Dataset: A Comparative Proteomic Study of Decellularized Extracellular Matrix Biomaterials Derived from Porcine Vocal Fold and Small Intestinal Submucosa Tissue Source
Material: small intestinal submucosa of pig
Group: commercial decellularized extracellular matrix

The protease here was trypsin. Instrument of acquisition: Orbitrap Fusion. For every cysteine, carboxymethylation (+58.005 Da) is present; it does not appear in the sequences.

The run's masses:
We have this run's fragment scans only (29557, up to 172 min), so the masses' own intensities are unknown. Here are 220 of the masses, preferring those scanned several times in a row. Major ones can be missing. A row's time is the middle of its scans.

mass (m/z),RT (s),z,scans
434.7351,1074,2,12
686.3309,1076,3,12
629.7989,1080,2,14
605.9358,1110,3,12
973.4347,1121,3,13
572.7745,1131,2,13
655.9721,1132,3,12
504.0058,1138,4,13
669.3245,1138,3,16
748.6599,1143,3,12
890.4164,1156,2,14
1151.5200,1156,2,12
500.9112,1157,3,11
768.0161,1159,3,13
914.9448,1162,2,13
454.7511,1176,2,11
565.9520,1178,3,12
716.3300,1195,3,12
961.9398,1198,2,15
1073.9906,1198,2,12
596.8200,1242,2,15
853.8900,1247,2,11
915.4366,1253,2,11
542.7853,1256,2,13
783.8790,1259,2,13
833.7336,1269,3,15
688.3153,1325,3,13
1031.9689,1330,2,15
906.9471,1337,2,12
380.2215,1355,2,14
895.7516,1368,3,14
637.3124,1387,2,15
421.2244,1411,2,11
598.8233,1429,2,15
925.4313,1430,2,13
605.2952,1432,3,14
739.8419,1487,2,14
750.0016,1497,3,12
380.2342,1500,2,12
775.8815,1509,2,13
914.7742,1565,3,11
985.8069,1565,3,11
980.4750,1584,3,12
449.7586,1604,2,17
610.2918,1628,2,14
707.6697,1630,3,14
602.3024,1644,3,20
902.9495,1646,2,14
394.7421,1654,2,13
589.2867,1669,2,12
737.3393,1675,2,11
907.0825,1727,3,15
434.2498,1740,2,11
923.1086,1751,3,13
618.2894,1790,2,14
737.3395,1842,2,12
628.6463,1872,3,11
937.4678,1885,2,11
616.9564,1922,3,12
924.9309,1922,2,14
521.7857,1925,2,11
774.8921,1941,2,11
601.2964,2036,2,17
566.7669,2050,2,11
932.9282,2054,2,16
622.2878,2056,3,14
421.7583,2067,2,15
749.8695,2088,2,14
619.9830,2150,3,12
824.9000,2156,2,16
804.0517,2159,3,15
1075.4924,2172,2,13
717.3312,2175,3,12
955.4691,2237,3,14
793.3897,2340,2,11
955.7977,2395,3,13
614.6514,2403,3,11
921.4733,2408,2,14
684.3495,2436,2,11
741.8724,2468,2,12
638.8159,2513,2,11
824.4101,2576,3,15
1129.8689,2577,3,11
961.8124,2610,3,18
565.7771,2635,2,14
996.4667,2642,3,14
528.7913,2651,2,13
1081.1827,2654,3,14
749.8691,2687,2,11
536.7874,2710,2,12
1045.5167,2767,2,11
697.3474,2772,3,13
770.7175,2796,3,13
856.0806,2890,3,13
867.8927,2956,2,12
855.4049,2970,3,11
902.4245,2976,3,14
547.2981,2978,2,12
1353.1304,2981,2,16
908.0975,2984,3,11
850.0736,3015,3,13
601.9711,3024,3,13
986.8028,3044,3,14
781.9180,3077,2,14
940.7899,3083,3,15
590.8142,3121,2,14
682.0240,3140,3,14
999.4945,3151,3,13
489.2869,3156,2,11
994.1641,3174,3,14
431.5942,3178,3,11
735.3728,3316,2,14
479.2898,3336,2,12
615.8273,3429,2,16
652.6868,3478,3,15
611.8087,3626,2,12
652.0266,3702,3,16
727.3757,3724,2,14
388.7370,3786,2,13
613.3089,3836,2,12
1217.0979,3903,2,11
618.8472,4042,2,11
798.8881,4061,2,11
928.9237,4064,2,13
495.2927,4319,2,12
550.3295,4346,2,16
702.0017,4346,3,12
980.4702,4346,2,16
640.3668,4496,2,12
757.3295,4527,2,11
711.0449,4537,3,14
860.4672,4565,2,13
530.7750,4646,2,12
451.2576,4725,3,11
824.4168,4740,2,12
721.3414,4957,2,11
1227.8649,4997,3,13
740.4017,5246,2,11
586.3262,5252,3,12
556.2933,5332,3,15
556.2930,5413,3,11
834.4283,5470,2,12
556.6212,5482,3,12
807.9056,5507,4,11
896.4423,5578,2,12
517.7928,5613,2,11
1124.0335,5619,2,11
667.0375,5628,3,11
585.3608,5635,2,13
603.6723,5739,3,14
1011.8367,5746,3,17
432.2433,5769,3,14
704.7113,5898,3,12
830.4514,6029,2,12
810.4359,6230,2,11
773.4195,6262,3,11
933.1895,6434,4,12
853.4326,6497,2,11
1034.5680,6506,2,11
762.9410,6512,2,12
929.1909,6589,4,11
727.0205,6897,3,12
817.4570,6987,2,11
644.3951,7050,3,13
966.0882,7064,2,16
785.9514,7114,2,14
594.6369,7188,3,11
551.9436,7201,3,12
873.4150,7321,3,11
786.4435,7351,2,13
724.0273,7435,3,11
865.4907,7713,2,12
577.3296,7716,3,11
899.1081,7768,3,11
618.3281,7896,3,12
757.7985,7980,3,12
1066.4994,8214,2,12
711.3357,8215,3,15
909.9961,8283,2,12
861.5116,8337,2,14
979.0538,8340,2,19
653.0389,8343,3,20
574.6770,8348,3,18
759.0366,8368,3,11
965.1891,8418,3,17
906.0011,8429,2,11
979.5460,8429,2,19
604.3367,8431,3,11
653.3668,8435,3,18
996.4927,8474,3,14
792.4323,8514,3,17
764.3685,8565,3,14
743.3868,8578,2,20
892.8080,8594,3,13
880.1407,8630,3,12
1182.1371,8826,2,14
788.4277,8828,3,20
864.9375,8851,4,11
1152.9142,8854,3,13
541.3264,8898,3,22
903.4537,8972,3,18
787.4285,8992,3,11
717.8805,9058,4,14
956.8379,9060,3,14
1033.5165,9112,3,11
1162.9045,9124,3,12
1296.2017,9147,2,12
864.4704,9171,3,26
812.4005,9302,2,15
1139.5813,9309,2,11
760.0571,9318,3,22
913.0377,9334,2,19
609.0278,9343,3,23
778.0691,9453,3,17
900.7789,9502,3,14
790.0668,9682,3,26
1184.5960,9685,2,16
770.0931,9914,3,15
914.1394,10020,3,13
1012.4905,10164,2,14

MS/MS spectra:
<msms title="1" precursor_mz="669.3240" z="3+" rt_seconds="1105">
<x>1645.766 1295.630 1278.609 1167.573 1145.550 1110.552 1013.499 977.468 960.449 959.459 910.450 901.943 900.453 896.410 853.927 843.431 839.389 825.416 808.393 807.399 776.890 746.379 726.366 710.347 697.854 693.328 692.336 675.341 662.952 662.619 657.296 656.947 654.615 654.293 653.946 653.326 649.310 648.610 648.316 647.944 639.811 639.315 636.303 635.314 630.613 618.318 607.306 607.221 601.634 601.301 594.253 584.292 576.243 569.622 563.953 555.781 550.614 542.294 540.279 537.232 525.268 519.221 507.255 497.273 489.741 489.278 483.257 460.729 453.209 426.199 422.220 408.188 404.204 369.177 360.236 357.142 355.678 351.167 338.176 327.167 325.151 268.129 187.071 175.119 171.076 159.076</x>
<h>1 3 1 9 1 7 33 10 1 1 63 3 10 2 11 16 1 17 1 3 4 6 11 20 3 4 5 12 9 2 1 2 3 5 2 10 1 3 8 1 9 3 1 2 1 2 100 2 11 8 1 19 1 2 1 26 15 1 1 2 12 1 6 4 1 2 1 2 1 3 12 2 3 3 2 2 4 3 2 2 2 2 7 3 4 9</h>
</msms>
Interpreted peaks:
y1+ +R	175.119
y3+ +GK	360.236
y4+ +E	489.278
y5+ +E	618.318
y6+ +G	675.341
y6++	338.176
y7+ +A	746.379
y8+ +P	843.431
y8++	422.220
y9+ +G	900.453
y10+ +P(ox)	1013.499
y10++	507.255
y11+ +P	1110.552
y11++	555.781
y12+ +G	1167.573
y12++	584.292
y13+ +Q	1295.630
y13++	648.316
y14++ +V	697.854
y15++ +G	726.366
y16++ +T	776.890
y17++ +P	825.416
y18++ +G	853.927
y18+++	569.622
y19++ +P(ox)	910.450
y19+++	607.306
b2+ +GE	187.071
b4+ +P(ox)G	357.142
b9+	839.389
b10+ +G	896.410
y13-NH3+	1278.609
y13-H2O++	639.315
y13-NH3++	639.811
y19-NH3++	901.943
b6-H2O+	537.232
b7-H2O+	594.253
a2+	159.076
int P(ox)G	171.076
int P(ox)GP	268.129
int GPP(ox)G	325.151
int P(ox)GPT	369.177
int P(ox)GPTG	426.199
int PTGVQ	483.257
int P(ox)GPTGV	525.268
int PTGVQG	540.279
Peptide candidates:
- GEP(ox)GPTGVQGPP(ox)GPAGEEGKR (good, 90%)
Source protein: Collagen type I alpha 1 chain (COL1A1, A0A8D1NJM6)

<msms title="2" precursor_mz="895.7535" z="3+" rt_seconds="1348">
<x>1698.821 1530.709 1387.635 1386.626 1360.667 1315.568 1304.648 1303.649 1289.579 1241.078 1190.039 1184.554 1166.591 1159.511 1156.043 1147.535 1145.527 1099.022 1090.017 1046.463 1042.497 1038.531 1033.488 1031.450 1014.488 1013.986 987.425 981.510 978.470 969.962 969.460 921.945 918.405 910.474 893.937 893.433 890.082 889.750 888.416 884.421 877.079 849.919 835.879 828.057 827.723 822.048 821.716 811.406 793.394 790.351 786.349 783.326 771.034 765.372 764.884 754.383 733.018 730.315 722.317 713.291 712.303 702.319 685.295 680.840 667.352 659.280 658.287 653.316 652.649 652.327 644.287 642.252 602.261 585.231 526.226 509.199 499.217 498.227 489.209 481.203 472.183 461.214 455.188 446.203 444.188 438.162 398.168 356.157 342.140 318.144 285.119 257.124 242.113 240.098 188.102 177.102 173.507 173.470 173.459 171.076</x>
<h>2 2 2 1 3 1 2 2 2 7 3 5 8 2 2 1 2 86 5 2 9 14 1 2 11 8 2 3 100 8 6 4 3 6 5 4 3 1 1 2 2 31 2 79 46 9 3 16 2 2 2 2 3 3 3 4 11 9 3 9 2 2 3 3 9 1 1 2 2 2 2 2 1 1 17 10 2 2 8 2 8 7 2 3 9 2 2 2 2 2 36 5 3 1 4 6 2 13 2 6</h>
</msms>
Interpreted peaks:
y7+	667.352
y8+ +S	754.383
y9+ +G	811.406
y10+ +V	910.474
y11+ +A	981.510
y12+ +G	1038.531
y13+ +Q	1166.591
y14+ +H	1303.649
y14++	652.327
y15+ +G	1360.667
y15++	680.840
y17++ +PA	764.884
y18++ +G	793.394
y19+ +P(ox)	1698.821
y19++	849.919
y20++ +S	893.433
y21++ +G	921.945
y22++ +P(ox)	978.470
y23++ +A	1013.986
y24++ +G	1042.497
y25++ +P(ox)	1099.022
y26++ +N	1156.043
y27++ +G	1184.554
y28++ +P(ox)	1241.078
y28+++	827.723
b3+ +GFP(ox)	318.144
b5+ +GN	489.209
b6+ +P(ox)	602.261
b7+ +G	659.280
b8+ +A	730.315
b11+ +P(ox)GS	987.425
y20-H2O++	884.421
y22-H2O++	969.460
y22-NH3++	969.962
y24-H2O++	1033.488
y25-H2O++	1090.017
y26-NH3++	1147.535
b5-NH3+	472.183
b6-NH3+	585.231
b7-NH3+	642.252
b8-H2O+	712.303
b8-NH3+	713.291
a2+	177.102
a5+	461.214
a8+	702.319
parent-H2O+++	889.750
parent-NH3+++	890.082
int P(ox)G	171.076
int P(ox)GA	242.113
int QGA	257.124
int P(ox)GN	285.119
int GNP(ox)G	342.140
int NP(ox)GA	356.157
int P(ox)GNP(ox)	398.168
int P(ox)GNP(ox)G	455.188
int P(ox)GAP(ox)GS	499.217
int P(ox)GNP(ox)GA	526.226
y28+++ 13C	828.057
y20++ 13C	893.937
y23++ 13C	1014.488
y14+ 13C	1304.648
Peptide candidates:
- GFP(ox)GNP(ox)GAP(ox)GSP(ox)GPAGHQGAVGSP(ox)GPAGPR (fair, 65%)
Source protein: Collagen type III alpha 1 chain (COL3A1, A0A8D2BLC3), if the peptide is right

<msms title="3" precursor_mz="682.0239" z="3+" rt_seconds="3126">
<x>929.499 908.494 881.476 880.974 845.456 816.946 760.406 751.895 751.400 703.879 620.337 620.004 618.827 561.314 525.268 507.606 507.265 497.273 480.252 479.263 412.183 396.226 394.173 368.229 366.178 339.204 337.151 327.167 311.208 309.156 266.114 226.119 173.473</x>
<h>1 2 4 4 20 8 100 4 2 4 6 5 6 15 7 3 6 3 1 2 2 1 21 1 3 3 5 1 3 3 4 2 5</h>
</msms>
Interpreted peaks:
y10+	908.494
y12++ +GR	561.314
y13++ +D	618.827
y15++ +GI	703.879
y16++ +P(ox)	760.406
y17++ +L	816.946
y18++ +G	845.456
y19++ +A	880.974
y20++ +P	929.499
y20+++	620.004
b5+	412.183
b6+ +L	525.268
y16-H2O++	751.400
y16-NH3++	751.895
b3-H2O+	266.114
b4-H2O+	337.151
b5-H2O+	394.173
a6+	497.273
int GPA	226.119
int PAGL	339.204
y20+++ 13C	620.337
y19++ 13C	881.476
Peptide candidates:
- EGPAGLP(ox)GIDGRP(ox)GPIGPAGAR (speculative, 35%)
Source protein: Collagen type I alpha 2 chain (COL1A2, A0A8W4FM91), if the peptide is right

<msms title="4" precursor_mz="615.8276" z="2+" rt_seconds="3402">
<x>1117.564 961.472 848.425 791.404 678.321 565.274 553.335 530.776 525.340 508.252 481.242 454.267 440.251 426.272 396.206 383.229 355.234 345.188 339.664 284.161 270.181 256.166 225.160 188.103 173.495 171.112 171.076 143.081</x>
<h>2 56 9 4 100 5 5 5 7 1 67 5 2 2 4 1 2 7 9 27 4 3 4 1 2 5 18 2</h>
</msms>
Interpreted peaks:
y3+ +P(ox)GR	345.188
y4+ +Y	508.252
y5+ +G	565.274
y6+ +P(ox)	678.321
y6++	339.664
y7+ +L	791.404
y7++	396.206
y8+ +G	848.425
y9+ +P(ox)	961.472
y9++	481.242
y10++ +V	530.776
y11+ +G	1117.564
b2+ +LG	171.112
b3+ +V	270.181
b4+ +P(ox)	383.229
b5+ +G	440.251
b6+ +L	553.335
a4+	355.234
a6+	525.340
int P(ox)G-CO	143.081
int P(ox)G	171.076
int P(ox)GL	284.161
Peptide candidates:
- LGVP(ox)GLP(ox)GYP(ox)GR (fair, 75%)
Source protein: Fibrillar collagen NC1 domain-containing protein (A0A8D1RWC2), if the peptide is right

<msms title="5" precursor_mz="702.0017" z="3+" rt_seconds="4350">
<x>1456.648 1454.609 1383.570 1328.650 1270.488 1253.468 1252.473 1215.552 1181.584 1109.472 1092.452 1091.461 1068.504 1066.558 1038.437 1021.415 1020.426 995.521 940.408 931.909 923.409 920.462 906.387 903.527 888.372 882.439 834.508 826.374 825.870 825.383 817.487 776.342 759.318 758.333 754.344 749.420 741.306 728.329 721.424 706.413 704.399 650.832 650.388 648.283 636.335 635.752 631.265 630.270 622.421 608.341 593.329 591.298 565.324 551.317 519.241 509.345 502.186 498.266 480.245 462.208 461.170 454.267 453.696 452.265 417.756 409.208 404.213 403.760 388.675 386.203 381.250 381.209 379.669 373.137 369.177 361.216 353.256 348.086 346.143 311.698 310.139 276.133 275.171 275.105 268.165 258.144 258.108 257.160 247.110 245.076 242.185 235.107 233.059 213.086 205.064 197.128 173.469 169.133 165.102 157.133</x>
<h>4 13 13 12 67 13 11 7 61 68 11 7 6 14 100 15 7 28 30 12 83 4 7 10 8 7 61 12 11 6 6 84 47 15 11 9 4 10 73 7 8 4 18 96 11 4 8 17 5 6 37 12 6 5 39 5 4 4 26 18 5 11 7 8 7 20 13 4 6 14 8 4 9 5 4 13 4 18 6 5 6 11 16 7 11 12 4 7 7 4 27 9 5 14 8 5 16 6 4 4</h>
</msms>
Interpreted peaks:
y2+ +QK	275.171
y3+ +E	404.213
y4+ +D	519.241
y5+ +E	648.283
y6+ +Q	776.342
y6++	388.675
y7+ +F	923.409
y7++	462.208
y8+ +D	1038.437
y9+ +A	1109.472
y10+ +C	1270.488
y10++	635.752
y11+ +L	1383.570
y12+ +A	1454.609
y14++ +PV	825.870
y16++ +PD	931.909
b2+ +LK	242.185
b4+ +PD	454.267
b5+ +P	551.317
b6+ +V	650.388
b7+ +A	721.424
b7++	361.216
b8+ +L	834.508
b8++	417.756
b9+ +C	995.521
b9++	498.266
b10+ +A	1066.558
b11+ +D	1181.584
b11++	591.298
b12+ +F	1328.650
y2-H2O+	257.160
y2-NH3+	258.144
y3-H2O+	386.203
y5-H2O+	630.270
y6-H2O+	758.333
y6-NH3+	759.318
y6-H2O++	379.669
y7-NH3+	906.387
y7-NH3++	453.696
y8-H2O+	1020.426
y8-NH3+	1021.415
y9-H2O+	1091.461
y9-NH3+	1092.452
y10-H2O+	1252.473
y10-NH3+	1253.468
b7-NH3+	704.399
b8-NH3+	817.487
int PV-CO	169.133
int PV	197.128
int CA-CO	205.064
int PD	213.086
int CA	233.059
int ED	245.076
int LC-CO	247.110
int QE	258.108
int PVA	268.165
int LC	275.105
int FQ	276.133
int PDP	310.139
int ALC	346.143
int CAD	348.086
int QED	373.137
int PVAL	381.250
int PDPV	409.208
int LCAD	461.170
int PDPVA	480.245
int PDPVAL	593.329
y14++ 13C	826.374
Peptide candidates:
- LKPDPVALCADFQEDEQK (firm, 99%)
Source protein: Albumin (ALB, P08835)

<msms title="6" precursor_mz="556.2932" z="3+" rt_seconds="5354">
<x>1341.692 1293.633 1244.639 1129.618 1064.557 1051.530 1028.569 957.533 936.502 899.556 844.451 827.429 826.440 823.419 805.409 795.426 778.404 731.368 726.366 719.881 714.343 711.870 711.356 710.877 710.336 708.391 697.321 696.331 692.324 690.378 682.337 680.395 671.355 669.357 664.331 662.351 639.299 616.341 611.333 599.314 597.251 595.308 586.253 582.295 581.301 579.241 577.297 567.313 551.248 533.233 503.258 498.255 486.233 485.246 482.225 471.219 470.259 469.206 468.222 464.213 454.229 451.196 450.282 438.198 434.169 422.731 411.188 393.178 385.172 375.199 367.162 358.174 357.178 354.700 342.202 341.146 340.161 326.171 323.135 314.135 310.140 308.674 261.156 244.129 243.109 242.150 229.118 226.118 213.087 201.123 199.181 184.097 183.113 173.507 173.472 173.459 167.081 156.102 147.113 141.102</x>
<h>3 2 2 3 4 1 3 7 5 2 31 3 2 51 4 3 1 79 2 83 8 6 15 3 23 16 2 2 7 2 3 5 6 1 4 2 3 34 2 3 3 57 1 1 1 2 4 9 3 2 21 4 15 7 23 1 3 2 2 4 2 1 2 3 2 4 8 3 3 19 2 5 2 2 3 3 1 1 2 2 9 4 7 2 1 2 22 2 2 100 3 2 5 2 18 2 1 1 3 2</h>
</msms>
Interpreted peaks:
y1+ +K	147.113
y2+ +N	261.156
y3+ +N	375.199
y4+ +Q	503.258
y5+ +L	616.341
y5++	308.674
y6+ +D	731.368
y7+ +L	844.451
y7++	422.731
y8+ +L	957.533
y9+ +A	1028.569
y10+ +T	1129.618
y11+ +D	1244.639
y12+ +P	1341.692
y12++	671.355
y13++ +P	719.881
b2+ +DL	229.118
b3+ +P	326.171
b6+ +PDT	639.299
b7+ +A	710.336
b8+ +L	823.419
b9+ +L	936.502
b10+ +D	1051.530
y2-NH3+	244.129
y3-NH3+	358.174
y4-H2O+	485.246
y4-NH3+	486.233
y5-NH3+	599.314
y6-NH3+	714.343
y6-H2O++	357.178
y7-H2O+	826.440
y7-NH3+	827.429
y12-H2O++	662.351
y13-H2O++	710.877
b7-H2O+	692.324
b8-H2O+	805.409
a2+	201.123
a7+	682.337
a8+	795.426
int PD	213.087
int LQ	242.150
int QN	243.109
int PPD	310.140
int PDT	314.135
int LLD	342.202
int PDTA	385.172
int PPDT	411.188
int LDLQ	470.259
int DLQN	471.219
int PPDTA	482.225
int PDTAL	498.255
int PPDTAL	595.308
Peptide candidates:
- DLPPDTALLDLQNNK (firm, 99%)
Source protein: Decorin (DCN, Q9XSD9)

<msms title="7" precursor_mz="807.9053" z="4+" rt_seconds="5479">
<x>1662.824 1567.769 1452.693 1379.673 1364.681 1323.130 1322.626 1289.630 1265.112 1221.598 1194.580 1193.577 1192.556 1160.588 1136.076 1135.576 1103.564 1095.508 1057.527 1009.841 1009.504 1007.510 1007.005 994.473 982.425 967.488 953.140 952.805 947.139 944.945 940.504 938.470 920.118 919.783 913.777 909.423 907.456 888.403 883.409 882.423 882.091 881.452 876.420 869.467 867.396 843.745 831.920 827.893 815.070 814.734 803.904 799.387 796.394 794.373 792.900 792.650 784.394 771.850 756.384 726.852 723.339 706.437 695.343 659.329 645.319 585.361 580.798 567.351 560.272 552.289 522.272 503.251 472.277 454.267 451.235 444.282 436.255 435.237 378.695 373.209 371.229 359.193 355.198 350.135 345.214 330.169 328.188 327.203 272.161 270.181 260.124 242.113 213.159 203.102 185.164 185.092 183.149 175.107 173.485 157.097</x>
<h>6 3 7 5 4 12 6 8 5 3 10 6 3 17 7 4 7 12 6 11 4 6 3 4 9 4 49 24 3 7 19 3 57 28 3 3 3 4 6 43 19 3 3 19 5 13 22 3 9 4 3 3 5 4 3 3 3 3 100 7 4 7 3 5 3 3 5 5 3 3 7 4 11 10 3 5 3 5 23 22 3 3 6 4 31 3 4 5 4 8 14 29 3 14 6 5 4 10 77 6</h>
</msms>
Interpreted peaks:
y3+ +IM(diox)R	451.235
y4+ +A	522.272
y5+ +H	659.329
y5++	330.169
y6+ +P	756.384
y6++	378.695
y7+ +L	869.467
y7++	435.237
y8+ +A	940.504
y9+ +Y	1103.564
y9++	552.289
y10+ +G	1160.588
y10++	580.798
y11+ +E	1289.630
y11++	645.319
y12+ +Y	1452.693
y12++	726.852
y14+ +PI	1662.824
y14++	831.920
y15++ +V	881.452
y16++ +N	938.470
y17++ +H	1007.005
y18++ +T	1057.527
y20++ +GV	1135.576
y22++ +GD	1221.598
y22+++	814.734
y23++ +S	1265.112
y23+++	843.745
y24++ +D	1322.626
y24+++	882.091
y25+++ +L	919.783
y26+++ +V	952.805
y28+++ +GI	1009.504
b2+ +TT	203.102
b3+ +G	260.124
b4+ +I	373.209
b5+ +V	472.277
b6+ +L	585.361
b2-H2O+	185.092
b3-H2O+	242.113
b4-H2O+	355.198
b5-H2O+	454.267
b6-H2O+	567.351
a2+	175.107
a4+	345.214
a5+	444.282
int GV	157.097
int IV-CO	185.164
int IV	213.159
int GIV	270.181
int TGI	272.161
int VLD	328.188
int YEG	350.135
int TGIV	371.229
int PIYE	503.251
int PIYEG	560.272
int PIYEGY	723.339
y22+++ 13C	815.070
y24+++ 13C	882.423
y25+++ 13C	920.118
y26+++ 13C	953.140
y17++ 13C	1007.510
y28+++ 13C	1009.841
y20++ 13C	1136.076
y24++ 13C	1323.130
Peptide candidates:
- TTGIVLDSGDGVTHNVPIYEGYALPHAIM(diox)R (good, 85%)
Source protein: Actin, alpha skeletal muscle (ACTA1, P68137)

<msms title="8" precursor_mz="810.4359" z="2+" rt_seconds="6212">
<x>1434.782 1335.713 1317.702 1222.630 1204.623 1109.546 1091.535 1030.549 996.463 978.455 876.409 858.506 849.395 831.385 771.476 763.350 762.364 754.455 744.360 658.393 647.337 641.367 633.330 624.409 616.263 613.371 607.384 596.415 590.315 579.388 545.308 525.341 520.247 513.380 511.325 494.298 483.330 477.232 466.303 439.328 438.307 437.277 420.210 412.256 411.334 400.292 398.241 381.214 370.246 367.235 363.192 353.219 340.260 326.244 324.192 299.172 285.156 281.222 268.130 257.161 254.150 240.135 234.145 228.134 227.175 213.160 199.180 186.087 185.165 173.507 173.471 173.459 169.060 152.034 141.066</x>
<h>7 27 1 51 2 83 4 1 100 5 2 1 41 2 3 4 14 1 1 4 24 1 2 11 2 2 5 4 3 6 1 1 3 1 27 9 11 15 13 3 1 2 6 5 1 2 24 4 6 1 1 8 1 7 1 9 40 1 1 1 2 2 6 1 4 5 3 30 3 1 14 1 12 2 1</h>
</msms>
Interpreted peaks:
y2+ +SK	234.145
y4+ +GE	420.210
y5+ +G	477.232
y6+ +L	590.315
y7+ +G	647.337
y8+ +D	762.364
y9+ +S	849.395
y10+ +F	996.463
y11+ +I	1109.546
y12+ +L	1222.630
y13+ +L	1335.713
y14+ +V	1434.782
b2+ +GQ	186.087
b3+ +V	285.156
b4+ +L	398.241
b5+ +L	511.325
b6+ +I	624.409
b7+ +F	771.476
b8+ +S	858.506
b10+ +DG	1030.549
y8-H2O+	744.360
y9-H2O+	831.385
y10-H2O+	978.455
y11-H2O+	1091.535
y12-H2O+	1204.623
y13-H2O+	1317.702
b2-NH3+	169.060
b3-NH3+	268.130
b4-NH3+	381.214
b5-NH3+	494.298
b6-NH3+	607.384
b7-NH3+	754.455
a3+	257.161
a4+	370.246
a5+	483.330
a6+	596.415
int VL-CO	185.165
int LL-CO	199.180
int VL	213.160
int LL	227.175
int QV	228.134
int VLL	326.244
int LLI	340.260
int VLLI	439.328
Peptide candidates:
- GQVLLIFSDGLGGESK (firm, 99%)
Source protein: Collagen alpha-5(VI) chain (COL6A5, A0A8D1H7U8)

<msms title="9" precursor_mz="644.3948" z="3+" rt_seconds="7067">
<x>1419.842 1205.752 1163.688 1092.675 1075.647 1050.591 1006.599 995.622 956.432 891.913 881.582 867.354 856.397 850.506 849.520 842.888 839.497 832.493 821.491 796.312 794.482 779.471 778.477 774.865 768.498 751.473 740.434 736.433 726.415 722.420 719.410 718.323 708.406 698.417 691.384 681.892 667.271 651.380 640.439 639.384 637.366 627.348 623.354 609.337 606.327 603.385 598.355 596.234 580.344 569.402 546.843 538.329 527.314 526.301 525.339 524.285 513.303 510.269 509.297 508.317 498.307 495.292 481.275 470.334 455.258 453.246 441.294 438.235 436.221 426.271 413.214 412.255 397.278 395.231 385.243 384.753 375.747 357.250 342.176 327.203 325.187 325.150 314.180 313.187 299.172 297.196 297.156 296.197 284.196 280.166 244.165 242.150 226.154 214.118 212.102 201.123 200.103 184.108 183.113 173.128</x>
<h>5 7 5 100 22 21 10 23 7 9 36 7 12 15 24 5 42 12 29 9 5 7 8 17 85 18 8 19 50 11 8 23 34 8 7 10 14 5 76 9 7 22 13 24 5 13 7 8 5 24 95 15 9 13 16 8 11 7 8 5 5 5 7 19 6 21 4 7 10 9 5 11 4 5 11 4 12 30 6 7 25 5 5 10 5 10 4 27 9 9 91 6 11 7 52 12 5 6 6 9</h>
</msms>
Interpreted peaks:
y2+ +PK	244.165
y3+ +L	357.250
y4+ +L	470.334
y5+ +V	569.402
y6+ +A	640.439
y7+ +Q	768.498
y7++	384.753
y8+ +I	881.582
y8++	441.294
y9+ +N	995.622
y10+ +P	1092.675
y10++	546.843
y11+ +L	1205.752
y11++	603.385
b2+ +VT	201.123
b4+ +IA	385.243
b5+ +Q	513.303
b7+ +GG	627.348
b8+ +V	726.415
b9+ +L	839.497
b11+ +PN	1050.591
b12+ +I	1163.688
y2-H2O+	226.154
y7-NH3+	751.473
y10-NH3+	1075.647
y10-NH3++	538.329
b2-H2O+	183.113
b3-H2O+	296.197
b5-H2O+	495.292
b7-H2O+	609.337
b8-H2O+	708.406
b9-H2O+	821.491
a2+	173.128
a8+	698.417
int PN-CO	184.108
int AQ	200.103
int PN	212.102
int GGV	214.118
int IQ	242.150
int AVL	284.196
int QAV	299.172
int IAQ	313.187
int LPN	325.187
int GGVL	327.203
int QGGV	342.176
int AVLL	397.278
int IQAV	412.255
int PNIQ	453.246
int PNIQA	524.285
int PNIQAV	623.354
Peptide candidates:
- VTIAQGGVLPNIQAVLLPK (firm, 99%)
Source protein: Histone H2A (A0A4X1SJ18)

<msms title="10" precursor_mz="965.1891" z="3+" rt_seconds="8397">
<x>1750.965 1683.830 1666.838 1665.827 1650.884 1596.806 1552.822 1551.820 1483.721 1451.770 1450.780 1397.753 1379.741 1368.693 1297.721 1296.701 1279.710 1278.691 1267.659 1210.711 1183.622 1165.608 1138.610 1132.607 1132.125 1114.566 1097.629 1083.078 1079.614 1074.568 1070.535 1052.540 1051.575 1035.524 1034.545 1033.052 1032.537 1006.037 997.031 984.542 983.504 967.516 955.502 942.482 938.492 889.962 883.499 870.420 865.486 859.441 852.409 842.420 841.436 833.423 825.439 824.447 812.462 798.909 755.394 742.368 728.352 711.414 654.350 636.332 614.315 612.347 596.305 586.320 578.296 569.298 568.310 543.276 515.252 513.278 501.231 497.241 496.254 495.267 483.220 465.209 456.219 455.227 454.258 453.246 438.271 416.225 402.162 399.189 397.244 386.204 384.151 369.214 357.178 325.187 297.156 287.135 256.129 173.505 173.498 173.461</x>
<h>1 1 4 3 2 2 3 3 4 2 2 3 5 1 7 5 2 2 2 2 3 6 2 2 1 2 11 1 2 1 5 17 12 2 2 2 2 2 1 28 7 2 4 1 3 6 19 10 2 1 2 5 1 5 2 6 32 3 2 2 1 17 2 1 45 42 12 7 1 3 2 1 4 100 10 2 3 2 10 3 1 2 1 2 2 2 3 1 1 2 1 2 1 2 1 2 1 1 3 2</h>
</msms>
Interpreted peaks:
y4+	416.225
y5+ +P	513.278
y6+ +V	612.347
y7+ +V	711.414
y8+ +T	812.462
y9+ +A	883.499
y10+ +T	984.542
y11+ +L	1097.629
y12+ +L	1210.711
y28++	1397.753
b5+	386.204
b6+ +D	501.231
b7+ +I	614.315
b9+ +PI	824.447
b10+ +N	938.492
b11+ +I	1051.575
b12+ +S	1138.610
b13+ +E	1267.659
b14+ +T	1368.693
b15+ +D	1483.721
b16+ +L	1596.806
b17+ +S	1683.830
y5-H2O+	495.267
y5-NH3+	496.254
y9-H2O+	865.486
y10-NH3+	967.516
y11-H2O+	1079.614
y21-H2O++	1083.078
y22-NH3++	1132.125
b4-H2O+	297.156
b6-H2O+	483.220
b7-H2O+	596.305
b11-NH3+	1034.545
b17-H2O+	1665.827
a7+	586.320
int GSAA	287.135
int PIN	325.187
int TVVP	397.244
int IPIN	438.271
int PINISE	654.350
b17-H2O+ 13C	1666.838
Peptide candidates:
- VGSAADIPINISETDLSLLTATVVPPSGR (firm, 99%)
Source protein: Filamin-A isoform 1 (A0A480K1P6)

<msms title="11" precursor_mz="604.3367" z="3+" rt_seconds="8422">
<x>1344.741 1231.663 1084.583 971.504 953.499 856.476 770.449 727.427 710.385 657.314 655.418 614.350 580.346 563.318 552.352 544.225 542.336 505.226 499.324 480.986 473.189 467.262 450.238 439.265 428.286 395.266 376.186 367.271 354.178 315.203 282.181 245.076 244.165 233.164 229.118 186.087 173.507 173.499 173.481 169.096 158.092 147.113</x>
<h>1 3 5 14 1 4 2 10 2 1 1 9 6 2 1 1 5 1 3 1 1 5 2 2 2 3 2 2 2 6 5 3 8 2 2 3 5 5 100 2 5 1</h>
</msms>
Interpreted peaks:
y1+ +K	147.113
y2+ +P	244.165
y3+ +A	315.203
y4+ +I	428.286
y5+ +A	499.324
y6+ +D	614.350
y8+ +EL	856.476
y9+ +D	971.504
y11+ +FI	1231.663
y12+ +I	1344.741
b2+ +NA	186.087
b4+ +PA	354.178
b5+ +I	467.262
b6+ +I	580.346
y9-H2O+	953.499
b5-NH3+	450.238
b6-NH3+	563.318
b7-NH3+	710.385
a2+	158.092
a5+	439.265
a6+	552.352
int PAI	282.181
int FID	376.186
int PAII	395.266
int DELD	473.189
int FIDE	505.226
int PAIIF	542.336
int PAIIFI	655.418
Peptide candidates:
- NAPAIIFIDELDAIAPK (firm, 99%)
Source protein: Transitional endoplasmic reticulum ATPase (VCP, P03974)

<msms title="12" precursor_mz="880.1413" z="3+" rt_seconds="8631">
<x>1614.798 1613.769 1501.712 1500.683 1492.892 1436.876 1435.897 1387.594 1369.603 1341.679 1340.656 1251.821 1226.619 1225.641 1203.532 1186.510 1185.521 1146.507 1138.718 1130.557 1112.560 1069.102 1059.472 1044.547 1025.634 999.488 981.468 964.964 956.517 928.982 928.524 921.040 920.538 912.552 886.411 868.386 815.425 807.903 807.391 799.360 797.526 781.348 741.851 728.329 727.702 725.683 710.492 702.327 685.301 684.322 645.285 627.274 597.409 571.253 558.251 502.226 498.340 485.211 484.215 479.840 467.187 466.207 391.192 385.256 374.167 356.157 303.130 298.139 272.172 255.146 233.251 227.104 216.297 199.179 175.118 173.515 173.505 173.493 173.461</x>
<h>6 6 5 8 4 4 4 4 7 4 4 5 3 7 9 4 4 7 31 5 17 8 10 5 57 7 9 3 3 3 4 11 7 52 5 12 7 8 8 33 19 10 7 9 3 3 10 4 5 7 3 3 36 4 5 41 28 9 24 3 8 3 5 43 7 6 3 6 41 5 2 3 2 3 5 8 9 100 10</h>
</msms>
Interpreted peaks:
y1+ +R	175.118
y2+ +P	272.172
y3+ +L	385.256
y4+ +L	498.340
y5+ +V	597.409
y6+ +L	710.492
y7+ +S	797.526
y8+ +D	912.552
y9+ +I	1025.634
y10+ +L	1138.718
y13+ +PSL	1435.897
y17++	920.538
y20++ +PEA	1069.102
b4+	303.130
b5+ +A	374.167
b6+ +Q	502.226
b8+ +PE	728.329
b9+ +A	799.360
b11+ +PY	1059.472
b12+ +S	1146.507
b13+ +G	1203.532
b16+ +PSL	1500.683
b17+ +L	1613.769
y2-NH3+	255.146
b5-H2O+	356.157
b6-H2O+	484.215
b9-H2O+	781.348
b13-H2O+	1185.521
b13-NH3+	1186.510
b15-H2O+	1369.603
int PE	227.104
int PEA	298.139
int PEAPYS	645.285
y17++ 13C	921.040
Peptide candidates:
- TGGSAQPEAPYSGPSLLIDSLVLLPR (firm, 99%)
Source protein: Laminin subunit beta-2 (LAMB2, A0A8D0Q8X1)

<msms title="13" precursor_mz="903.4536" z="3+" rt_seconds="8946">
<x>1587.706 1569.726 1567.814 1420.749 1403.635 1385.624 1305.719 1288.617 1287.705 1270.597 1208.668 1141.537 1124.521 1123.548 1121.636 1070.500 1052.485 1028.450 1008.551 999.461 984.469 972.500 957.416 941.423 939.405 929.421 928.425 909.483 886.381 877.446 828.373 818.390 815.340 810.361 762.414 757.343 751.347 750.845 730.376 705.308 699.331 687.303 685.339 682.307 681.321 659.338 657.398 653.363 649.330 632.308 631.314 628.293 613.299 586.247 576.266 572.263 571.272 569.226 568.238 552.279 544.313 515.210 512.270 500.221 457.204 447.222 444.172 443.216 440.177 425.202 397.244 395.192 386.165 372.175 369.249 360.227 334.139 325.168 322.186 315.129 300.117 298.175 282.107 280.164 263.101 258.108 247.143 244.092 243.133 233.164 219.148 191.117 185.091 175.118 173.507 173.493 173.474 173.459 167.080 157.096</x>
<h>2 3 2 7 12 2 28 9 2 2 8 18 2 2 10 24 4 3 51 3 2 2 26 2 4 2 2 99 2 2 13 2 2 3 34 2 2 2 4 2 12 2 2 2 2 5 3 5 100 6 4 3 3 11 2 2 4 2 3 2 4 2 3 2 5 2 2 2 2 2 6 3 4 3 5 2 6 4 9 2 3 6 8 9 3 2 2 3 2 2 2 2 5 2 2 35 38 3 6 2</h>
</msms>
Interpreted peaks:
y1+ +R	175.118
y2+ +F	322.186
y4+ +TE	552.279
y5+ +P	649.330
y5++	325.168
y6+ +I	762.414
y7+ +F	909.483
y8+ +V	1008.551
y9+ +L	1121.636
y10+ +S	1208.668
y11+ +P	1305.719
y11++	653.363
y12+ +D	1420.749
y13+ +F	1567.814
b3+ +AAD	258.108
b4+ +Q	386.165
b5+ +A	457.204
b6+ +E	586.247
b7+ +L	699.331
b8+ +E	828.373
b9+ +E	957.416
b10+ +I	1070.500
b11+ +A	1141.537
b12+ +F	1288.617
b13+ +D	1403.635
b15+ +PS	1587.706
y5-H2O+	631.314
y5-NH3+	632.308
y11-H2O+	1287.705
b5-NH3+	440.177
b6-H2O+	568.238
b6-NH3+	569.226
b7-H2O+	681.321
b7-NH3+	682.307
b8-H2O+	810.361
b9-H2O+	939.405
b10-H2O+	1052.485
b12-H2O+	1270.597
b13-H2O+	1385.624
a9+	929.421
int PS-CO	157.096
int PS-H2O	167.080
int PS	185.091
int VF-CO	219.148
int EL	243.133
int DQ	244.092
int VF	247.143
int FD	263.101
int PSL-H2O	280.164
int DPS-H2O	282.107
int PSL	298.175
int DPS	300.117
int ADQ	315.129
int AFD	334.139
int LVF	360.227
int ELE	372.175
int PSLV	397.244
int AELE	443.216
int DQAE	444.172
int IAFD	447.222
int PSLVF	544.313
int PSLVFI	657.398
Peptide candidates:
- AADQAELEEIAFDPSLVFIPTEFR (firm, 99%)
Source protein: Collagen alpha-3(VI) chain (COL6A3, A0A8D0XST9)

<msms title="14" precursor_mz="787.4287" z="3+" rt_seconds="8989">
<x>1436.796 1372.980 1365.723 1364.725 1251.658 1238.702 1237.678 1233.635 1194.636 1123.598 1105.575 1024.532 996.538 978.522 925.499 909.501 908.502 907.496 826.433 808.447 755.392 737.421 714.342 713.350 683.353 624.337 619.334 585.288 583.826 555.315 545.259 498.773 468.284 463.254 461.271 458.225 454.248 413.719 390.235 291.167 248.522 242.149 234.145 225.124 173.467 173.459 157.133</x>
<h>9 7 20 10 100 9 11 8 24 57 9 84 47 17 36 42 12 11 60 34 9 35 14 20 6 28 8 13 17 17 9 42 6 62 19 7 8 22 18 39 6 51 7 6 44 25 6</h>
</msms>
Interpreted peaks:
y2+ +SK	234.145
y3+ +G	291.167
y4+ +V	390.235
y5+ +A	461.271
y6+ +Y	624.337
y7+ +L	737.421
y8+ +A	808.447
y9+ +T	909.501
y10+ +D	1024.532
y11+ +V	1123.598
y12+ +A	1194.636
y13+ +G	1251.658
y14+ +L	1364.725
b2+ +LQ	242.149
b4+ +TD	458.225
b5+ +S	545.259
b7+ +PA	713.350
b8+ +L	826.433
b9+ +V	925.499
b10+ +A	996.538
b13+ +LGA	1237.678
y11-H2O+	1105.575
y13-H2O+	1233.635
b2-NH3+	225.124
b9-H2O+	907.496
b10-H2O+	978.522
b9-H2O+ 13C	908.502
Peptide candidates:
- LQTDSPALVALGAVDTALYAVGSK (firm, 99%)
Source protein: C4a anaphylatoxin (A0A8D1JAI8)

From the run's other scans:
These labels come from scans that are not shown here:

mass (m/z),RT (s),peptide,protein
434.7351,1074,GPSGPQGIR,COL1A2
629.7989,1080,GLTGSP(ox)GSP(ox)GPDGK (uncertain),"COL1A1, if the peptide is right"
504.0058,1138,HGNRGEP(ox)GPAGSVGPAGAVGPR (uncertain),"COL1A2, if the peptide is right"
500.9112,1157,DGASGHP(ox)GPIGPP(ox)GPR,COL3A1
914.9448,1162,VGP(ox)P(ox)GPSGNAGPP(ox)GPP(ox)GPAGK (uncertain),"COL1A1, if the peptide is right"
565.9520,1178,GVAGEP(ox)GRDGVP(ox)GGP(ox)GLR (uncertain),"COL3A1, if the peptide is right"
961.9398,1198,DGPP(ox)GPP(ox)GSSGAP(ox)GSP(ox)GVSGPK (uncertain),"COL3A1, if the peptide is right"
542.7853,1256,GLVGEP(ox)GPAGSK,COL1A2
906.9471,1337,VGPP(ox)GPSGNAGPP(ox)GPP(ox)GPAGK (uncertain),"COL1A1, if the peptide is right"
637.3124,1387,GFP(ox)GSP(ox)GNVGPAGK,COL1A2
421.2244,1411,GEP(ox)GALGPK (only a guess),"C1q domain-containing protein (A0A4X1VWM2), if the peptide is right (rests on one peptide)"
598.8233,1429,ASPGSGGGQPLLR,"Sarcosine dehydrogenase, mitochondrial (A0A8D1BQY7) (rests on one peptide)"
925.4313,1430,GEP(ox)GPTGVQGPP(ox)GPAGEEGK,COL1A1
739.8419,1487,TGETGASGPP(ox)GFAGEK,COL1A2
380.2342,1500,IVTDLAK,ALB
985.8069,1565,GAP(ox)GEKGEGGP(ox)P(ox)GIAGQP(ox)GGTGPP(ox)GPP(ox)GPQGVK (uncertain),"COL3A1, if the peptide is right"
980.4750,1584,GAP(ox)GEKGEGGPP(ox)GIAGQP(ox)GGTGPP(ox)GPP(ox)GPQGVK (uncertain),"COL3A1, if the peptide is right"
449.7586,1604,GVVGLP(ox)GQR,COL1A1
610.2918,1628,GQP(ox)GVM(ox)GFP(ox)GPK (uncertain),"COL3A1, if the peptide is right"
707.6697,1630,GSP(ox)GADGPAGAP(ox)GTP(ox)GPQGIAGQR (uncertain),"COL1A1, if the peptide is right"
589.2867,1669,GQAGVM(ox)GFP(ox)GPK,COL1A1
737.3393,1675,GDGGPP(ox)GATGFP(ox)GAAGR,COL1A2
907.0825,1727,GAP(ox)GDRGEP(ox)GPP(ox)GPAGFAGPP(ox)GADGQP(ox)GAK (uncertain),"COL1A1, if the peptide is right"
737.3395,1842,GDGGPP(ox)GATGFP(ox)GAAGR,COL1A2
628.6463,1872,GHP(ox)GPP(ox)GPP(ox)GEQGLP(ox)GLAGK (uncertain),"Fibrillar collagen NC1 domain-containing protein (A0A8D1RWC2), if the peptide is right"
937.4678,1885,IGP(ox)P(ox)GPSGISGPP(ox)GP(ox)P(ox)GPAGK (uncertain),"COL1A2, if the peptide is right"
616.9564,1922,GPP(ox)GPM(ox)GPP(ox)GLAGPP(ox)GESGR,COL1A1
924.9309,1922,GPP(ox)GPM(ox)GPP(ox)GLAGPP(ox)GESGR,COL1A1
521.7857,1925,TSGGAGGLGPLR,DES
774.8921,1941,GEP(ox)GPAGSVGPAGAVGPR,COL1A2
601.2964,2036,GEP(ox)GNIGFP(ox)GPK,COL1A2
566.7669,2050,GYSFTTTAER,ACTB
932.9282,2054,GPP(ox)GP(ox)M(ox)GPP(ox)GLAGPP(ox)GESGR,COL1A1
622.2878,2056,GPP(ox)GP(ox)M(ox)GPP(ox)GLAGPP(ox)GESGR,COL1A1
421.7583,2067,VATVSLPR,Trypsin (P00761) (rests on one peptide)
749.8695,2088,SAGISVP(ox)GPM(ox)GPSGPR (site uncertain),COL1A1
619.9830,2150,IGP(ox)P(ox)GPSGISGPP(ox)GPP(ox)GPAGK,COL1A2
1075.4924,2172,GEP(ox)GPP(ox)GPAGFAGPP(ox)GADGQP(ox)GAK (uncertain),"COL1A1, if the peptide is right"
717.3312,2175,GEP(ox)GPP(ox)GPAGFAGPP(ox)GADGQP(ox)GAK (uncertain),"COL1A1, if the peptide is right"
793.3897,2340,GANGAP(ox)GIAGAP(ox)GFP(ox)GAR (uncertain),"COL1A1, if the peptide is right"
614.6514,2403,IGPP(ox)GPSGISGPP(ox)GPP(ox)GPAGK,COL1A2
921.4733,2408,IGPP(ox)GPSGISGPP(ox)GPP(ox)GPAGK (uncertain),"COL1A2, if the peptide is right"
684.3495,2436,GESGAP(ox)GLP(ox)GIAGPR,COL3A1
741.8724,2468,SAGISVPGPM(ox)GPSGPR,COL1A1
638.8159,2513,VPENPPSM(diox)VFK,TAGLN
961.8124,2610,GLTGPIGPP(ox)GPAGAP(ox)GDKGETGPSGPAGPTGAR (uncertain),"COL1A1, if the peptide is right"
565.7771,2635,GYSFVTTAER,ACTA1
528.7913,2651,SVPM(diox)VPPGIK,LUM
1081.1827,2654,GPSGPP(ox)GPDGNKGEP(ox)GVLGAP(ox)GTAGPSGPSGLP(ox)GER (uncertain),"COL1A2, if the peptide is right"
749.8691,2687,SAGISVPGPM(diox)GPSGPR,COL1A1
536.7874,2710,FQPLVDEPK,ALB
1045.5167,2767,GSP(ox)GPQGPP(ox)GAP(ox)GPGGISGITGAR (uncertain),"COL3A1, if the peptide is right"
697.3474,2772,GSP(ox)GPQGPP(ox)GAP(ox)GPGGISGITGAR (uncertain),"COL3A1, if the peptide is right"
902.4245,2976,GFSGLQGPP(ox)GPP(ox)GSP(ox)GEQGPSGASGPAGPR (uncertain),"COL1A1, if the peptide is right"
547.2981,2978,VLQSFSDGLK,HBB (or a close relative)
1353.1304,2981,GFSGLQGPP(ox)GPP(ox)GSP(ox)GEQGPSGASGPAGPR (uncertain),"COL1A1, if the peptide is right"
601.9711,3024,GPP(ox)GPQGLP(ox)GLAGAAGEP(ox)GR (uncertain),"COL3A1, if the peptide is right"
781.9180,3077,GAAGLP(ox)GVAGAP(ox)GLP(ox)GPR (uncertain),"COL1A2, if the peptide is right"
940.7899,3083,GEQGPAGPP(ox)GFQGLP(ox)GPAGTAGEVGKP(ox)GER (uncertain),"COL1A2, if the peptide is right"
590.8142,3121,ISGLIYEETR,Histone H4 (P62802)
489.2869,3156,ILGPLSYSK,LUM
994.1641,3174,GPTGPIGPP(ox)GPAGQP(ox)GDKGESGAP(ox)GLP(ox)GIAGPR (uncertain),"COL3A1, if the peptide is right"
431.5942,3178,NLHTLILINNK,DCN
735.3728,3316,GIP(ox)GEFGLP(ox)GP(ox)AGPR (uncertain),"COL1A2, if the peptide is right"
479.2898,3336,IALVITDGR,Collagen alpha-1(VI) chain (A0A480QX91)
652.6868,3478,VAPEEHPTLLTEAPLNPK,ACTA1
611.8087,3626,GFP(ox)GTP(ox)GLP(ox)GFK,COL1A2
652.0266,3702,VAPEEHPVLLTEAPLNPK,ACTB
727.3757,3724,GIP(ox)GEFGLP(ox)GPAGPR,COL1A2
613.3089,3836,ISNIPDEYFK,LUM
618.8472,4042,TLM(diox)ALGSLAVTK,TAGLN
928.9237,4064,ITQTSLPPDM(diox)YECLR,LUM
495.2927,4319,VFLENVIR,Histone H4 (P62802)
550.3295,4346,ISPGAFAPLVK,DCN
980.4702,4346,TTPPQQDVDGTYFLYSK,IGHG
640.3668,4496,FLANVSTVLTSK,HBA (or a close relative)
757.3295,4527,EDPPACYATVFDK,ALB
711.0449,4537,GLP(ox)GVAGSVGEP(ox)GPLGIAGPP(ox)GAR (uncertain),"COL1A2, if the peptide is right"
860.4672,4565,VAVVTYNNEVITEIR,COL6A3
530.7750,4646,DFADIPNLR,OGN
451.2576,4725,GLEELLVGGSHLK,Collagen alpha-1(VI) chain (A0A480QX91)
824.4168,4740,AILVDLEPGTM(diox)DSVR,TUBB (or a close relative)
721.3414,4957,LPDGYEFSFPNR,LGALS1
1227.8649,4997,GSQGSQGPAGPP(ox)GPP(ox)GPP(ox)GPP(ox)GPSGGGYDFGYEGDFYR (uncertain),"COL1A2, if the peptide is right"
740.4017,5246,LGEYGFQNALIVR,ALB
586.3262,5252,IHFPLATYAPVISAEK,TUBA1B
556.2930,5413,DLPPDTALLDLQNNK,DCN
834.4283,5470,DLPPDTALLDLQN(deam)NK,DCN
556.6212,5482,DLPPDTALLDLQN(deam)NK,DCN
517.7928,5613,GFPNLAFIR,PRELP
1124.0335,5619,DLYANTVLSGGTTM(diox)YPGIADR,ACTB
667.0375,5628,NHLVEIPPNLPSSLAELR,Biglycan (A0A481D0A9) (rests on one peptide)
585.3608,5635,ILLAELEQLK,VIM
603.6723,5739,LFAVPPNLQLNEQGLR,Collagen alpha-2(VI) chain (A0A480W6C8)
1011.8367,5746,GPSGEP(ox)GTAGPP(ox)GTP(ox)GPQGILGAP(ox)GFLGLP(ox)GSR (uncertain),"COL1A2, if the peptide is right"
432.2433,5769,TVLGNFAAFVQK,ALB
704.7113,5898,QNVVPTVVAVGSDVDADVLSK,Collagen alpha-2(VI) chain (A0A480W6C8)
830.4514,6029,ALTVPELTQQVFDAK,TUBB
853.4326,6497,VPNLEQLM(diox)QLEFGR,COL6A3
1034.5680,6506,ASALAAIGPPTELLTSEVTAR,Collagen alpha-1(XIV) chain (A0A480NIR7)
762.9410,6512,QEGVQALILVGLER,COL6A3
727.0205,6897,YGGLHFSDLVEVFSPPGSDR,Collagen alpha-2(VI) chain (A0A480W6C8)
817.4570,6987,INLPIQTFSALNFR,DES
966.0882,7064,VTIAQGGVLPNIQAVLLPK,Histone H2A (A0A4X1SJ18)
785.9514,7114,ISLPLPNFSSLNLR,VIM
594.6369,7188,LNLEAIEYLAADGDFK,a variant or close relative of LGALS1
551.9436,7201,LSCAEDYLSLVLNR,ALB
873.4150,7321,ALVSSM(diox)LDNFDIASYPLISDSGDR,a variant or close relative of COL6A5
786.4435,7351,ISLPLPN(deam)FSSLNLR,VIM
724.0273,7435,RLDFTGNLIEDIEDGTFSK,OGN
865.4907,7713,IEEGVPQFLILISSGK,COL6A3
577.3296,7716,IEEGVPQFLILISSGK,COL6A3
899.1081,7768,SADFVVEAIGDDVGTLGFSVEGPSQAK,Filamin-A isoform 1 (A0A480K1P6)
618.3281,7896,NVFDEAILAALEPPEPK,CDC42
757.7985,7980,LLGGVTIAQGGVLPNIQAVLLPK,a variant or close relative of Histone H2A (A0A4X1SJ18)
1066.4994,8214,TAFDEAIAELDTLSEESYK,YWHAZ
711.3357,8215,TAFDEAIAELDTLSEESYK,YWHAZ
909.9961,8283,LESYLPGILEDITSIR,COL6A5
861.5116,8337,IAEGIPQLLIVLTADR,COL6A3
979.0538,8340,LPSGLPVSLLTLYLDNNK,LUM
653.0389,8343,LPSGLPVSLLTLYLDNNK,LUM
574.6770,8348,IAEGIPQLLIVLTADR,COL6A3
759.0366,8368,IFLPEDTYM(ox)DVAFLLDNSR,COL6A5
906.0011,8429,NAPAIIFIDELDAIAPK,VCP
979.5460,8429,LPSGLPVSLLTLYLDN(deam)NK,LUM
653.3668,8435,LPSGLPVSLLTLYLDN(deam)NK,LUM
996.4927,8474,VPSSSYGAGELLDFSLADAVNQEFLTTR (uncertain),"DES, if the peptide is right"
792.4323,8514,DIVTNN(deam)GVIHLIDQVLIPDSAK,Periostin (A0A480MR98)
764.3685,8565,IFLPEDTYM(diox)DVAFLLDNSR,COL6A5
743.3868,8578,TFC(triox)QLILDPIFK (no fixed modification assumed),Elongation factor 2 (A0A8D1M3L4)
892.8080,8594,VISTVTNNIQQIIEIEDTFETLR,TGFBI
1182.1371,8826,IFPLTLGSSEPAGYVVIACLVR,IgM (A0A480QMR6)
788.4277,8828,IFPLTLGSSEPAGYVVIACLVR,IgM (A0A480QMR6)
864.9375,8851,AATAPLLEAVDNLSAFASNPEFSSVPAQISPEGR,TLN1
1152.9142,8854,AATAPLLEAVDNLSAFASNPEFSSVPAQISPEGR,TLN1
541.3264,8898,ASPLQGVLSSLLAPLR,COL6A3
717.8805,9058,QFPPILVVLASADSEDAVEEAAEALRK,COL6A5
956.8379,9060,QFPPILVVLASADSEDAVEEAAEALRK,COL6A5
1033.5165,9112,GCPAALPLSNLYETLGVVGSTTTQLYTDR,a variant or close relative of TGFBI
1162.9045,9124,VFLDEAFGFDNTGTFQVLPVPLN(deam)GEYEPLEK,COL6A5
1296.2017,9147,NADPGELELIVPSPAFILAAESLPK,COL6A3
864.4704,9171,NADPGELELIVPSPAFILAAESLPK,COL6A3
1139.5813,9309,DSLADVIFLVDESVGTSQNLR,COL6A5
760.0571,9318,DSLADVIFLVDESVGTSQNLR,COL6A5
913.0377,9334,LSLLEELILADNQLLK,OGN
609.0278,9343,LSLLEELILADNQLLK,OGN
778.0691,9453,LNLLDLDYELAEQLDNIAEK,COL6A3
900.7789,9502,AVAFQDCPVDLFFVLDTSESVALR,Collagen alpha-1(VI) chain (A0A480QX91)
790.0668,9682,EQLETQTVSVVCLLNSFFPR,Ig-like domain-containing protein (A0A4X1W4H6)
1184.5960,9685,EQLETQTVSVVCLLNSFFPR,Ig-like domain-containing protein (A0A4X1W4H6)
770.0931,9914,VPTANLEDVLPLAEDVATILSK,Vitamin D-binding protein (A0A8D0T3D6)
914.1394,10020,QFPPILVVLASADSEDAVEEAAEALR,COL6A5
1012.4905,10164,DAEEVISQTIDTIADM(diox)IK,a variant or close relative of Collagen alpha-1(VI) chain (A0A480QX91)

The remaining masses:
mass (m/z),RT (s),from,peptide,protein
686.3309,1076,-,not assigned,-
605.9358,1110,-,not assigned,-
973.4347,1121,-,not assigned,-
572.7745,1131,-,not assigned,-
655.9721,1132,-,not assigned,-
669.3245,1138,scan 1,GEP(ox)GPTGVQGPP(ox)GPAGEEGKR,COL1A1
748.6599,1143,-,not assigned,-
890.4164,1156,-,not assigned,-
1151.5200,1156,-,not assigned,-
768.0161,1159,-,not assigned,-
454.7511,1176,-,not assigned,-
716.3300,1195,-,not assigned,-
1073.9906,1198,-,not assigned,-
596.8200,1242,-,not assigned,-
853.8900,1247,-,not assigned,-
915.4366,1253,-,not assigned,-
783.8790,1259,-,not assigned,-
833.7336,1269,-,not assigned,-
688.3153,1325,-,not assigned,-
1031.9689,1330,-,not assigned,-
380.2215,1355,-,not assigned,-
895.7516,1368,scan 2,GFP(ox)GNP(ox)GAP(ox)GSP(ox)GPAGHQGAVGSP(ox)GPAGPR (uncertain),"COL3A1, if the peptide is right"
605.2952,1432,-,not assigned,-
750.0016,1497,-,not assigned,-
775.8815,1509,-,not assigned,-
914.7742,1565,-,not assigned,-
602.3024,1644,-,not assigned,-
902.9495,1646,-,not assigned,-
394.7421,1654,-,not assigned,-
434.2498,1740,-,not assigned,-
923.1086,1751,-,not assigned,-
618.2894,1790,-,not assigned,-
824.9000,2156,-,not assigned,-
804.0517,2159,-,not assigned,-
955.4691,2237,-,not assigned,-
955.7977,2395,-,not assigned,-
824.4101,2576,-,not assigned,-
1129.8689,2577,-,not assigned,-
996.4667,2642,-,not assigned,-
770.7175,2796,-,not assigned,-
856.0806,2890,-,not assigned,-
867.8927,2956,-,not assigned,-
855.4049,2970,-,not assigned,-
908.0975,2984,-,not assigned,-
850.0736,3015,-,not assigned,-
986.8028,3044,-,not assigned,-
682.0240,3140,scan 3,EGPAGLP(ox)GIDGRP(ox)GPIGPAGAR (only a guess),"COL1A2, if the peptide is right"
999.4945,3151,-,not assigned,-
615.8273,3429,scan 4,LGVP(ox)GLP(ox)GYP(ox)GR (uncertain),"Fibrillar collagen NC1 domain-containing protein (A0A8D1RWC2), if the peptide is right"
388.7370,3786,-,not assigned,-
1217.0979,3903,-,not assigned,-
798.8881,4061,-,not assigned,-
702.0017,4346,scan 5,LKPDPVALCADFQEDEQK,ALB
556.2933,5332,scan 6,DLPPDTALLDLQNNK,DCN
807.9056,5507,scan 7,TTGIVLDSGDGVTHNVPIYEGYALPHAIM(diox)R,ACTA1
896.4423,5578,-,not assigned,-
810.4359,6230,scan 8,GQVLLIFSDGLGGESK,COL6A5
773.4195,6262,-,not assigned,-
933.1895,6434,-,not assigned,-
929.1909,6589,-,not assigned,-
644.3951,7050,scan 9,VTIAQGGVLPNIQAVLLPK,Histone H2A (A0A4X1SJ18)
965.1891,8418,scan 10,VGSAADIPINISETDLSLLTATVVPPSGR,Filamin-A isoform 1 (A0A480K1P6)
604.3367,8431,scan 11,NAPAIIFIDELDAIAPK,VCP
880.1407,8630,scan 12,TGGSAQPEAPYSGPSLLIDSLVLLPR,LAMB2
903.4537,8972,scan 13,AADQAELEEIAFDPSLVFIPTEFR,COL6A3
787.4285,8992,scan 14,LQTDSPALVALGAVDTALYAVGSK,C4a anaphylatoxin (A0A8D1JAI8)
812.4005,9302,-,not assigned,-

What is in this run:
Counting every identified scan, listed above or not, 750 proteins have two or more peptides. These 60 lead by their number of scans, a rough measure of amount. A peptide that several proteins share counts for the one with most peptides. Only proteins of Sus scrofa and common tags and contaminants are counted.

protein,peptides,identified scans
"Collagen alpha-3(VI) chain (COL6A3, A0A8D0XST9)",117,1179
"Collagen type I alpha 1 chain (COL1A1, A0A8D1NJM6)",43,827
"Collagen type I alpha 2 chain (COL1A2, A0A8W4FM91)",44,713
"Collagen alpha-5(VI) chain (COL6A5, A0A8D1H7U8)",91,635
"Albumin (ALB, P08835)",49,472
"Collagen type III alpha 1 chain (COL3A1, A0A8D2BLC3)",38,454
Collagen alpha-1(VI) chain (A0A480QX91),44,441
Collagen alpha-2(VI) chain (A0A480W6C8),35,378
Filamin-A isoform 1 (A0A480K1P6),78,375
"Vimentin (VIM, P02543)",43,356
"Actin, alpha skeletal muscle (ACTA1, P68137)",24,347
"Decorin (DCN, Q9XSD9)",28,346
Myosin-11 (A0A8D1AHE1),99,331
"Desmin (DES, P02540)",36,315
"Mimecan (OGN, A0A8D0X3E2)",18,301
Collagen alpha-1(XIV) chain (A0A480NIR7),51,272
"Lumican (LUM, A0A8D1H059)",14,233
"Tubulin beta chain (TUBB, Q767L7)",30,180
"Hemoglobin subunit beta (HBB, P02067)",15,179
"Transforming growth factor-beta-induced protein ig-h3 (TGFBI, O11780)",24,149
"Annexin A2 (ANXA2, P19620)",24,148
"Tubulin alpha-1B chain (TUBA1B, Q2XVP4)",19,141
"Talin 1 (TLN1, A0A8D0MJU2)",46,139
"Asporin (ASPN, A0A8D1VZA0)",18,130
"Histone H2B (H2BC9, A0A8D0R4J0)",27,127
Histone H2A (A0A4X1SJ18),14,127
Ig-like domain-containing protein (A0A4X1W4H6),13,124
Tenascin-X (A0A8D1Y3U0),62,122
"Vinculin (VCL, P26234)",32,121
Alpha-actinin-4 isoform 1 (A0A481CHK3),41,120
Histone H4 (P62802),12,118
Annexin (A0A8D0ZKN2),22,117
"Actin, cytoplasmic 1 (ACTB, Q6QAQ1)",8,111
"Protein-glutamine gamma-glutamyltransferase 2 (TGM2, A0A8D0VPR5)",24,110
"Proline and arginine rich end leucine rich repeat protein (PRELP, A0A8D0N186)",16,106
IgM (A0A480QMR6),14,105
"Prelamin-A/C (LMNA, Q3ZD69)",32,104
Basement membrane-specific heparan sulfate proteoglycan core protein (A0A481BCW8),42,99
"Fibrillin-1 (FBN1, Q9TV36)",33,94
"Collagen type V alpha 2 chain (COL5A2, A0A8D0XNT6)",21,94
Periostin (A0A480MR98),18,94
"Collagen alpha-1(XII) chain (COL12A1, A0A8D1QHX8)",40,91
Ig mu chain C region (A0A8D0WBN2),14,85
"Tyrosine 3-monooxygenase/tryptophan 5-monooxygenase activation protein zeta (YWHAZ, A0A8D0K004)",14,84
"Complement C3 (C3, P01025)",37,83
Fibrillar collagen NC1 domain-containing protein (A0A8D1RWC2),10,83
"Transgelin (TAGLN, A0A8D0K2G7)",13,82
C4a anaphylatoxin (A0A8D1JAI8),24,76
"Tropomyosin alpha-4 chain (TPM1, A0A4X1TY88)",27,74
"Creatine kinase B-type (CKB, Q29594)",12,73
Annexin (A0A8D0RSK3),27,70
Pyruvate kinase (A0A480JGH8),20,70
"Heat shock 70 kDa protein 1B (HSPA1B, Q6S4N2)",21,69
"ATP synthase F(1) complex subunit alpha, mitochondrial (ATP5F1A, P80021)",21,69
"Heat shock protein HSP 90-alpha (HSP90AA1, O02705)",27,68
Ig lambda chain C region (P01846),4,68
Elongation factor 2 (A0A8D1M3L4),21,67
Antithrombin-III (A0A8D1U2U1),20,67
"Hemoglobin subunit alpha (HBA, P01965)",7,67
Plectin (A0A480MMV1),41,66